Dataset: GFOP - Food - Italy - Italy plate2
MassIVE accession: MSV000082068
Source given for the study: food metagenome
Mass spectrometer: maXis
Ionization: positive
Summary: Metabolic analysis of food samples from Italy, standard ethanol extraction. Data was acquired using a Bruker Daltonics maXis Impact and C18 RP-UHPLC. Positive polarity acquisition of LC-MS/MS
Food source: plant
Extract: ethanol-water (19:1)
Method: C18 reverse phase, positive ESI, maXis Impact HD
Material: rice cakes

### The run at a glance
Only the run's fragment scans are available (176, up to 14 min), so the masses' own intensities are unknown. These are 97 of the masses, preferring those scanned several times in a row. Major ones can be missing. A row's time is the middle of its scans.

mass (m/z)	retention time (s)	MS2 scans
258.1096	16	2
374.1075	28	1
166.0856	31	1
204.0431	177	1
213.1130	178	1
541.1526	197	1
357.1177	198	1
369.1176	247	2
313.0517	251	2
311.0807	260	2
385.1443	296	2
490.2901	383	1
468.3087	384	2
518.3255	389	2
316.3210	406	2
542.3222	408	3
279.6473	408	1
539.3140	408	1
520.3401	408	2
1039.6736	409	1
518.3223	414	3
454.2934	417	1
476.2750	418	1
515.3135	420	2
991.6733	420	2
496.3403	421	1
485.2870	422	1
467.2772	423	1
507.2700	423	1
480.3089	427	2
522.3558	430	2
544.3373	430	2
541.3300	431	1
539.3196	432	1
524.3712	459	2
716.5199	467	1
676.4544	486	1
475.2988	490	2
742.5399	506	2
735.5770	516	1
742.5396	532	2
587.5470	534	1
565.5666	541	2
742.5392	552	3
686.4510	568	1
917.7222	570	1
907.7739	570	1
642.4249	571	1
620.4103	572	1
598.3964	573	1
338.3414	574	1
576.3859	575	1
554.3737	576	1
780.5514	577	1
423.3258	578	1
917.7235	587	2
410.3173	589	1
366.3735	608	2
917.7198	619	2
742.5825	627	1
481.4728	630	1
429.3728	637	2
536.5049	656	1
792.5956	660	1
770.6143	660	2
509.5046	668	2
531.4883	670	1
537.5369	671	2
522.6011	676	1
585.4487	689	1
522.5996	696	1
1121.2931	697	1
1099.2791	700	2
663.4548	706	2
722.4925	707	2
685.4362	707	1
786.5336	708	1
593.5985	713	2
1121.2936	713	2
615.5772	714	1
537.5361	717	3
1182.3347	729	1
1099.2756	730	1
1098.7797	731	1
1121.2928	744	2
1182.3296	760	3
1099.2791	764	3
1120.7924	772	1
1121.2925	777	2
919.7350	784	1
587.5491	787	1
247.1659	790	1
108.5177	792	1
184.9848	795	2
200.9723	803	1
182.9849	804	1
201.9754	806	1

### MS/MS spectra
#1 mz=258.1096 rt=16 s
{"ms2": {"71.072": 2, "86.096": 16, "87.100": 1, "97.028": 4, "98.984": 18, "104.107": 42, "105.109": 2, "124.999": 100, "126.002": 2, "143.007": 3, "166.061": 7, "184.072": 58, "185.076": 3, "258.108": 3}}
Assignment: Putatively Glycero-3-phosphocholine (C8H20NO6P, [M+H]+): C(C[N+](C)(C)C)OP(=O)([O-])OCC(O)CO Could also be LPE O-3:0 (CCCOCC(O)COP(=O)(O)OCCN).
Peak formulas, by exact mass: 86.096: C5H12N+ (C3H9O6P lost); 98.984: H4O4P+ (C8H17NO2 lost); 104.107: C5H14NO+ (C3H7O5P lost); 124.999: C2H6O4P+ (C6H15NO2 lost); 166.061: C5H13NO3P+ (C3H8O3 lost); 184.072: C5H15NO4P+ (C3H6O2 lost); 258.108: precursor

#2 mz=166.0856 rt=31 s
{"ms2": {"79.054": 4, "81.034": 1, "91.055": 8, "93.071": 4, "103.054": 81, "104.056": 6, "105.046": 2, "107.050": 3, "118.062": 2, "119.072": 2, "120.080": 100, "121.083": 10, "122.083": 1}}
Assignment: [M+H]+, C9H11NO2, NC(Cc1ccccc1)C(=O)O, Phenylalanine [level 2].
Peak formulas, by exact mass: 79.054: C6H7+ (C3H5NO2 lost); 103.054: C8H7+ (CH5NO2 lost); 120.080: C8H10N+ phenylalanine immonium

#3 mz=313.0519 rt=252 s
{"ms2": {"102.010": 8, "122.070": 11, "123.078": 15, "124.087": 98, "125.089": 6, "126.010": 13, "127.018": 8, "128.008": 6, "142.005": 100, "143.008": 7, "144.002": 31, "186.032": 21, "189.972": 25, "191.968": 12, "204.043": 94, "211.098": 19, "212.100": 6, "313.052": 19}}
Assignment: [M+H]+ of C12H13ClN4O2S; best candidate, uncertain: Cc1cc(C)nc(NS(=O)(=O)c2ccc(N)c(Cl)c2)n1.
Candidates for C12H13ClN4O2S [M+H]+, with the chance of each: Cc1cc(C)nc(NS(=O)(=O)c2ccc(N)c(Cl)c2)n1, p=65%; Cc1cc(C)nc(NS(=O)(=O)c2ccc(N)cc2Cl)n1, p=5%; not listed, p=30%
Peak formulas, by exact mass: 102.010: C4H5ClN+; 122.070: C6H8N3+ (C6H6ClNO2S lost); 123.078: C6H9N3+•; 124.087: C6H10N3+ (C6H4ClNO2S lost); 126.010: C6H5ClN+ (C6H9N3O2S lost); 142.005: C6H5ClNO+ (C6H9N3OS lost); 189.972: C6H5ClNO2S+ (C6H9N3 lost); 204.043: C11H9ClN2+•; 211.098: C12H11N4+; 313.052: precursor

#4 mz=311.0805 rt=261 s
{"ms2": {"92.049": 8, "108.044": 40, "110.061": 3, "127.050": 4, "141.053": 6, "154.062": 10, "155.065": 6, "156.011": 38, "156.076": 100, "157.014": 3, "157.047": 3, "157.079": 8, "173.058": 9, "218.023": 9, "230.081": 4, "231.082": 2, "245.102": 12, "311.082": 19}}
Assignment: Likely Sulfadimethoxine, COc1cc(NS(=O)(=O)c2ccc(N)cc2)nc(OC)n1 (C12H14N4O4S, [M+H]+).
Candidates for C12H14N4O4S [M+H]+, with the chance of each: Sulfadimethoxine, COc1cc(NS(=O)(=O)c2ccc(N)cc2)nc(OC)n1, p=79%; sulphamoprine, COc1cc(OC)nc(NS(=O)(=O)c2ccc(N)cc2)n1, p=9%; Sulfadoxine, COc1ncnc(NS(=O)(=O)c2ccc(N)cc2)c1OC, p=5%; not listed, p=7%
Peak formulas, by exact mass: 92.049: C6H6N+; 108.044: C6H6NO+; 127.050: C5H7N2O2+ (C7H8N2O2S lost); 141.053: C7H9O3+ (C5H6N4OS lost); 154.062: C8H10O3+•; 156.011: C6H6NO2S+ (C6H9N3O2 lost); 156.076: C6H10N3O2+ (C6H5NO2S lost); 218.023: C6H8N3O4S+ (C6H7N lost); 245.102: C12H13N4O2+ (H2O2S lost); 311.082: precursor

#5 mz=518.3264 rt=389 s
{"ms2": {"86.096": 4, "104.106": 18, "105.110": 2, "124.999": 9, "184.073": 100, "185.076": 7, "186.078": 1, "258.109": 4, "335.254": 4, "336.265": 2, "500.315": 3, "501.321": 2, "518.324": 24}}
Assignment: Lipid: LPC 18:3 (C26H48NO7P, [M+H]+).
Peak formulas, by exact mass: 86.096: C5H12N+; 104.106: C5H14NO+; 124.999: C2H6O4P+; 184.073: C5H15NO4P+; 518.324: precursor

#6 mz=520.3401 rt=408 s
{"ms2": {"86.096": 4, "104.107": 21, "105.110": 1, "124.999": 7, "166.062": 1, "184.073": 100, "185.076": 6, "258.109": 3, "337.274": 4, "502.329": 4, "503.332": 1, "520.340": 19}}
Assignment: [M+H]+ of LPC 18:2, C26H50NO7P (rule-based lipid annotation).
Peak formulas, by exact mass: 86.096: C5H12N+; 104.107: C5H14NO+; 124.999: C2H6O4P+; 184.073: C5H15NO4P+; 502.329: C26H49NO6P+ (H2O lost); 520.340: precursor

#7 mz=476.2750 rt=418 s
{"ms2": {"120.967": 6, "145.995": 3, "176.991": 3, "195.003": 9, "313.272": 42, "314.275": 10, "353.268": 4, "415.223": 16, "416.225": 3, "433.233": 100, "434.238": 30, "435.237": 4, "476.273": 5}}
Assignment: Lipid LPE 16:0 (C21H44NO7P, [M+Na]+), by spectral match.
Peak formulas, by exact mass: 176.991: C3H7NaO5P+; 195.003: C3H9NaO6P+; 313.272: C19H37O3+ (C2H7NNaO4P lost); 433.233: C19H39NaO7P+ (C2H5N lost); 476.273: precursor

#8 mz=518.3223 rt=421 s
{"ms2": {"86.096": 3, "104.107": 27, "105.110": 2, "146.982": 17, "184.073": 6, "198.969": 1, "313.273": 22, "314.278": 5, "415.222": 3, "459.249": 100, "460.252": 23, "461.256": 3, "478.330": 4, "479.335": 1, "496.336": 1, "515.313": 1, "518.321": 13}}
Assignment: Level 3: C24H50NO7P | [M+Na]+ | LPC 16:0 or isomer.
Peak formulas, by exact mass: 86.096: C5H12N+; 104.107: C5H14NO+; 146.982: C2H5NaO4P+; 313.273: C19H37O3+; 415.222: C19H37NaO6P+ (C5H13NO lost); 459.249: C21H41NaO7P+ (C3H9N lost)

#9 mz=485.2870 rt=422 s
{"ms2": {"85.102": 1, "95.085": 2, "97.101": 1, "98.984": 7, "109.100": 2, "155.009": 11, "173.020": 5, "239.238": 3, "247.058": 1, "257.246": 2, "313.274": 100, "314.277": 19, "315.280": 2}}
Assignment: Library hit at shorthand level: LPG 16:0 | C22H45O9P | [M+H]+.
Peak formulas, by exact mass: 109.100: C8H13+; 155.009: C3H8O5P+; 173.020: C3H10O6P+; 257.246: C16H33O2+; 313.274: C19H37O3+ (C3H9O6P lost)

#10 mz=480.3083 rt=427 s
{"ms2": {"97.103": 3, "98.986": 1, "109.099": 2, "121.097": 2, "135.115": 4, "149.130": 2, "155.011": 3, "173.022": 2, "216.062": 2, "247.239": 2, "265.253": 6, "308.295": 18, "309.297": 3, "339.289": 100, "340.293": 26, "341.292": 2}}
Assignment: lysophosphatidylethanolamine; LPE 18:1; C23H46NO7P; [M+H]+.
Peak formulas, by exact mass: 308.295: C20H38NO+ (C3H9O6P lost); 339.289: C21H39O3+ (C2H8NO4P lost)

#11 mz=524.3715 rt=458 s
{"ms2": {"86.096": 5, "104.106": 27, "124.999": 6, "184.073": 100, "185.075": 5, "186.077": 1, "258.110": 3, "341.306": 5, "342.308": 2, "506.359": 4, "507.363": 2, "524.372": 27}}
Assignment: LPC 18:0, C26H54NO7P, [M+H]+; lysophosphatidylcholine by its class-specific fragments.
Peak formulas, by exact mass: 86.096: C5H12N+; 104.106: C5H14NO+; 124.999: C2H6O4P+; 184.073: C5H15NO4P+; 506.359: C26H53NO6P+ (H2O lost); 524.372: precursor

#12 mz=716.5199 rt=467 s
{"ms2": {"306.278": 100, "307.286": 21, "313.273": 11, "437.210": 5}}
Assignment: Tentatively LNAPE 16:0/N-18:2, CCCCCC=CCC=CCCCCCCCC(=O)NCCOP(=O)(O)OCC(O)COC(=O)CCCCCCCCCCCCCCC or a related isomer (C39H74NO8P, [M+H]+). Class: Glycerophospholipids.
Peak formulas, by exact mass: 306.278: C20H36NO+; 313.273: C19H37O3+

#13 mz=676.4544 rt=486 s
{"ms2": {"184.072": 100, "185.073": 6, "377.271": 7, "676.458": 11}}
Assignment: Likely the lipid PS O-29:2 (C35H66NO9P, [M+H]+).
Peak formulas, by exact mass: 184.072: C5H15NO4P+; 676.458: precursor

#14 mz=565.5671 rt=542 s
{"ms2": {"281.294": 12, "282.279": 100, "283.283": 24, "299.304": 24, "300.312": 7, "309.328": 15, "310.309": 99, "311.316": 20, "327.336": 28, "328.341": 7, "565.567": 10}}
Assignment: [M+H]+ of C36H72N2O2; probably N-[2-(hexadecanoylamino)ethyl]octadecanamide, CCCCCCCCCCCCCCCCCC(=O)NCCNC(=O)CCCCCCCCCCCCCCC or a near isomer.
Peak formulas, by exact mass: 281.294: C18H37N2+; 282.279: C18H36NO+; 299.304: C18H39N2O+; 310.309: C20H40NO+; 327.336: C20H43N2O+; 565.567: precursor

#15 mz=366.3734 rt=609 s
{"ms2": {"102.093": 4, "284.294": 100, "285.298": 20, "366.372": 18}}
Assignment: [M+H]+ of C24H47NO; probably N-cyclohexyloctadecanamide, CCCCCCCCCCCCCCCCCC(=O)NC1CCCCC1 or a near isomer.
Peak formulas, by exact mass: 284.294: C18H38NO+ (C6H10 lost); 366.372: precursor

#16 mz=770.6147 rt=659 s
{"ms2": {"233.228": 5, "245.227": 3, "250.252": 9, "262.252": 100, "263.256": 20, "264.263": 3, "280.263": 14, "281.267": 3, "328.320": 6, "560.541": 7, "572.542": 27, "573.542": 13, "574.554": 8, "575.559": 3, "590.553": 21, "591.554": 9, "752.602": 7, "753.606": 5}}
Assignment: Lipid HexCer 38:2;O3 (C44H83NO9, [M+H]+); chains and positions are not fixed.
Peak formulas, by exact mass: 250.252: C17H32N+; 262.252: C18H32N+; 280.263: C18H34NO+; 328.320: C20H42NO2+; 560.541: C37H70NO2+; 574.554: C38H72NO2+ (C6H12O7 lost); 752.602: C44H82NO8+ (H2O lost)

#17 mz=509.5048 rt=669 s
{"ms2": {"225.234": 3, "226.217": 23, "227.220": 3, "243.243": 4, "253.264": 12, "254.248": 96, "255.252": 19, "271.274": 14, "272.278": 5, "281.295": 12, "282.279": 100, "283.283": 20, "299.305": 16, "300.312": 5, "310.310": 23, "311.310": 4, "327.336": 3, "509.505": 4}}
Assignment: Tentatively N-[2-(tetradecanoylamino)ethyl]hexadecanamide, CCCCCCCCCCCCCCCC(=O)NCCNC(=O)CCCCCCCCCCCCC or a related isomer (C32H64N2O2, [M+H]+).
Peak formulas, by exact mass: 226.217: C14H28NO+; 253.264: C16H33N2+; 254.248: C16H32NO+; 271.274: C16H35N2O+; 281.295: C18H37N2+; 282.279: C18H36NO+; 299.305: C18H39N2O+; 310.310: C20H40NO+ (C12H25NO lost); 509.505: precursor

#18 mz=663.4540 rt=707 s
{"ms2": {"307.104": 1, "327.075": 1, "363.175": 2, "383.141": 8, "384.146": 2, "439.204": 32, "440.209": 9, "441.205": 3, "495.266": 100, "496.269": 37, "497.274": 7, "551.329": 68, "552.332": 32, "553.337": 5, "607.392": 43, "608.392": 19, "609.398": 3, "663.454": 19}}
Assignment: [M+H]+ of Tris(2,4-di-tert-butylphenyl)phosphate (C42H63O4P); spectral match. O(c1ccc(C(C)(C)C)cc1C(C)(C)C)P(=O)(Oc1ccc(C(C)(C)C)cc1C(C)(C)C)Oc1ccc(C(C)(C)C)cc1C(C)(C)C.
Peak formulas, by exact mass: 383.141: C22H24O4P+; 495.266: C30H40O4P+ (C12H24 lost); 551.329: C34H48O4P+ (C8H16 lost); 607.392: C38H56O4P+ (C4H8 lost); 663.454: precursor

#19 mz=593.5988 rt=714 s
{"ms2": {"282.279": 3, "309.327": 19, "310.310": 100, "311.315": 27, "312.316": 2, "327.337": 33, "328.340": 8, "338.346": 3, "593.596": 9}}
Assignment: [M+H]+ of C38H76N2O2; probably CCCCCCCCCCCCCCCCCC(=O)NCCNC(=O)CCCCCCCCCCCCCCCCC or a near isomer.
Peak formulas, by exact mass: 309.327: C20H41N2+; 310.310: C20H40NO+; 327.337: C20H43N2O+; 593.596: precursor

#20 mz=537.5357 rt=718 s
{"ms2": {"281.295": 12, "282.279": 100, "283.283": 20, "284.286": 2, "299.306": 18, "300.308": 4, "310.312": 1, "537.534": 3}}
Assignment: Tentatively N-[2-(hexadecanoylamino)ethyl]hexadecanamide, CCCCCCCCCCCCCCCC(=O)NCCNC(=O)CCCCCCCCCCCCCCC or a related isomer (C34H68N2O2, [M+H]+).
Peak formulas, by exact mass: 281.295: C18H37N2+; 282.279: C18H36NO+; 299.306: C18H39N2O+; 537.534: precursor

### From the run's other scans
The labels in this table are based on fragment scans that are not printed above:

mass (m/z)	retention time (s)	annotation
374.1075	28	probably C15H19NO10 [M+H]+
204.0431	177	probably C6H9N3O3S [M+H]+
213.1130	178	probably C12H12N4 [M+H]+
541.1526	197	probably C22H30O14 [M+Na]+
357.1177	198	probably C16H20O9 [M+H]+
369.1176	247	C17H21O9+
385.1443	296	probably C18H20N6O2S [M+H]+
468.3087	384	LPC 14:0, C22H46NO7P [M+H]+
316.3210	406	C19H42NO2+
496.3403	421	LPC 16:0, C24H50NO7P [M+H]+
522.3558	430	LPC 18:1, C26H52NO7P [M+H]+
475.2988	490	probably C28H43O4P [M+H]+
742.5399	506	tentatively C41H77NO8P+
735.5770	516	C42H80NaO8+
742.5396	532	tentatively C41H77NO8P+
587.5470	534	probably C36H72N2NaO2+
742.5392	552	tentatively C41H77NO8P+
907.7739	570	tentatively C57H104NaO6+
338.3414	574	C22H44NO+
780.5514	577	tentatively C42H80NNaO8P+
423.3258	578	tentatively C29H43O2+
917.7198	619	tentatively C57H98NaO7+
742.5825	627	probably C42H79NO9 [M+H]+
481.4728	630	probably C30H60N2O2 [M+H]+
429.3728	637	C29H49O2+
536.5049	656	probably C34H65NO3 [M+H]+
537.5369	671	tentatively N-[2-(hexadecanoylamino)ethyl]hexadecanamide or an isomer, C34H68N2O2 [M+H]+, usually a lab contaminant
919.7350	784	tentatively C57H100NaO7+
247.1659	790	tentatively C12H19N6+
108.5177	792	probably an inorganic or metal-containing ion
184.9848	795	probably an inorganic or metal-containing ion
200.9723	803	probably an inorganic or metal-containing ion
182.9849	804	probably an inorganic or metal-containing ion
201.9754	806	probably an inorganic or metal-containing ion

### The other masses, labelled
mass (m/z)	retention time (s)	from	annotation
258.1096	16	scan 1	putatively Glycero-3-phosphocholine or an isomer, C8H20NO6P [M+H]+
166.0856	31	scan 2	putatively Phenylalanine, C9H11NO2 [M+H]+
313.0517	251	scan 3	tentatively Cc1cc(C)nc(NS(=O)(=O)c2ccc(N)c(Cl)c2)n1, C12H13ClN4O2S [M+H]+, often an added standard
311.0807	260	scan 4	likely Sulfadimethoxine, C12H14N4O4S [M+H]+, often an added standard
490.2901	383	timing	probably [M+Na]+ of the molecule that gives 468.3087 (LPC 14:0)
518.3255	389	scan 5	LPC 18:3, C26H48NO7P [M+H]+
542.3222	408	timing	probably [M+Na]+ of the molecule that gives 520.3401 (LPC 18:2)
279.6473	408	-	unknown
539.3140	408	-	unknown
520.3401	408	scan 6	LPC 18:2, C26H50NO7P [M+H]+
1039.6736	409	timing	probably [2M+H]+ of the molecule that gives 520.3401 (LPC 18:2)
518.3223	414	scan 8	tentatively LPC 16:0 or an isomer, C24H50NO7P [M+Na]+
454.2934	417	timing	probably [M+H]+ of the molecule that gives 476.2750 (putatively LPE 16:0)
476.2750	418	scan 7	putatively LPE 16:0, C21H44NO7P [M+Na]+
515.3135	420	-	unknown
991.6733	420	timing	probably [2M+H]+ of the molecule that gives 496.3403 (LPC 16:0)
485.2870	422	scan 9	putatively LPG 16:0, C22H45O9P [M+H]+
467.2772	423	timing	probably [M+H-H2O]+ of the molecule that gives 485.2870 (putatively LPG 16:0)
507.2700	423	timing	probably [M+Na]+ of the molecule that gives 485.2870 (putatively LPG 16:0)
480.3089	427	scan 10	LPE 18:1, C23H46NO7P [M+H]+
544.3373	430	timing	probably [M+Na]+ of the molecule that gives 522.3558 (LPC 18:1)
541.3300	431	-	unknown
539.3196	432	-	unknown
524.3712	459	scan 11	LPC 18:0, C26H54NO7P [M+H]+
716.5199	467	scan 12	tentatively LNAPE 16:0/N-18:2 or an isomer, C39H74NO8P [M+H]+
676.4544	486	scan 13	likely PS O-29:2, C35H66NO9P [M+H]+
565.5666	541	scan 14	likely N-[2-(hexadecanoylamino)ethyl]octadecanamide or an isomer, C36H72N2O2 [M+H]+, usually a lab contaminant
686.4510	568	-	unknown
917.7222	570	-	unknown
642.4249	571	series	likely a PEG-type polymer or detergent, one of a series with steps of C2H4O
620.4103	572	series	likely a PEG-type polymer or detergent, one of a series with steps of C2H4O
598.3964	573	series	likely a PEG-type polymer or detergent, one of a series with steps of C2H4O
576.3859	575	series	likely a PEG-type polymer or detergent, one of a series with steps of C2H4O
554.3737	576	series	likely a PEG-type polymer or detergent, one of a series with steps of C2H4O
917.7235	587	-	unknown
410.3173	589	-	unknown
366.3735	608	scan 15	likely N-cyclohexyloctadecanamide or an isomer, C24H47NO [M+H]+, usually a lab contaminant
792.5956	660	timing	probably [M+Na]+ of the molecule that gives 770.6143 (HexCer 38:2;O3)
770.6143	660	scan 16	HexCer 38:2;O3, C44H83NO9 [M+H]+
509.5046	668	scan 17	tentatively N-[2-(tetradecanoylamino)ethyl]hexadecanamide or an isomer, C32H64N2O2 [M+H]+, usually a lab contaminant
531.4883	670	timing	probably [M+Na]+ of the molecule that gives 509.5046 (C32H64N2O2), usually a lab contaminant
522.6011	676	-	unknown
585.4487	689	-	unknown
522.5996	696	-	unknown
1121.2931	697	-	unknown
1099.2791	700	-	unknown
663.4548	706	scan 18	putatively Tris(2,4-di-tert-butylphenyl)phosphate, C42H63O4P [M+H]+, usually a lab contaminant
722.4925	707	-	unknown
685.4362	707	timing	probably [M+Na]+ of the molecule that gives 663.4548 (putatively Tris(2,4-di-tert-butylphenyl)phosphate), usually a lab contaminant
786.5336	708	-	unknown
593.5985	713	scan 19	likely CCCCCCCCCCCCCCCCCC(=O)NCCNC(=O)CCCCCCCCCCCCCCCCC or an isomer, C38H76N2O2 [M+H]+, usually a lab contaminant
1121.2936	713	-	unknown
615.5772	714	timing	probably [M+Na]+ of the molecule that gives 593.5985 (C38H76N2O2), usually a lab contaminant
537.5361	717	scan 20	tentatively N-[2-(hexadecanoylamino)ethyl]hexadecanamide or an isomer, C34H68N2O2 [M+H]+, usually a lab contaminant
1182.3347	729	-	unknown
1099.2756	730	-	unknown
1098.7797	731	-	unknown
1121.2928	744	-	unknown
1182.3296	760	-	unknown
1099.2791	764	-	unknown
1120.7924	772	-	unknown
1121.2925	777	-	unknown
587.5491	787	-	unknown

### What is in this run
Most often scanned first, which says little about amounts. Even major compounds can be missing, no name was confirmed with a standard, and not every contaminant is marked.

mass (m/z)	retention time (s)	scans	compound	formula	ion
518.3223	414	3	tentatively LPC 16:0 or an isomer	C24H50NO7P	[M+Na]+
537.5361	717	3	tentatively N-[2-(hexadecanoylamino)ethyl]hexadecanamide or an isomer, usually a lab contaminant	C34H68N2O2	[M+H]+
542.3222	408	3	LPC 18:2	C26H50NO7P	probably [M+Na]+
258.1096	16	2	putatively Glycero-3-phosphocholine or an isomer	C8H20NO6P	[M+H]+
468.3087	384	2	LPC 14:0	C22H46NO7P	[M+H]+
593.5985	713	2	likely CCCCCCCCCCCCCCCCCC(=O)NCCNC(=O)CCCCCCCCCCCCCCCCC or an isomer, usually a lab contaminant	C38H76N2O2	[M+H]+
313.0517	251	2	tentatively Cc1cc(C)nc(NS(=O)(=O)c2ccc(N)c(Cl)c2)n1, often an added standard	C12H13ClN4O2S	[M+H]+
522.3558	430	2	LPC 18:1	C26H52NO7P	[M+H]+
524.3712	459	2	LPC 18:0	C26H54NO7P	[M+H]+
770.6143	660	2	HexCer 38:2;O3	C44H83NO9	[M+H]+
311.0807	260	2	likely Sulfadimethoxine, often an added standard	C12H14N4O4S	[M+H]+
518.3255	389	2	LPC 18:3	C26H48NO7P	[M+H]+
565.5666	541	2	likely N-[2-(hexadecanoylamino)ethyl]octadecanamide or an isomer, usually a lab contaminant	C36H72N2O2	[M+H]+
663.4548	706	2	putatively Tris(2,4-di-tert-butylphenyl)phosphate, usually a lab contaminant	C42H63O4P	[M+H]+
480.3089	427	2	LPE 18:1	C23H46NO7P	[M+H]+
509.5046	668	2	tentatively N-[2-(tetradecanoylamino)ethyl]hexadecanamide or an isomer, usually a lab contaminant	C32H64N2O2	[M+H]+
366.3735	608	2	likely N-cyclohexyloctadecanamide or an isomer, usually a lab contaminant	C24H47NO	[M+H]+
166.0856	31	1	putatively Phenylalanine	C9H11NO2	[M+H]+
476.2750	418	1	putatively LPE 16:0	C21H44NO7P	[M+Na]+
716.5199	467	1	tentatively LNAPE 16:0/N-18:2 or an isomer	C39H74NO8P	[M+H]+
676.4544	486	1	likely PS O-29:2	C35H66NO9P	[M+H]+
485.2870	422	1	putatively LPG 16:0	C22H45O9P	[M+H]+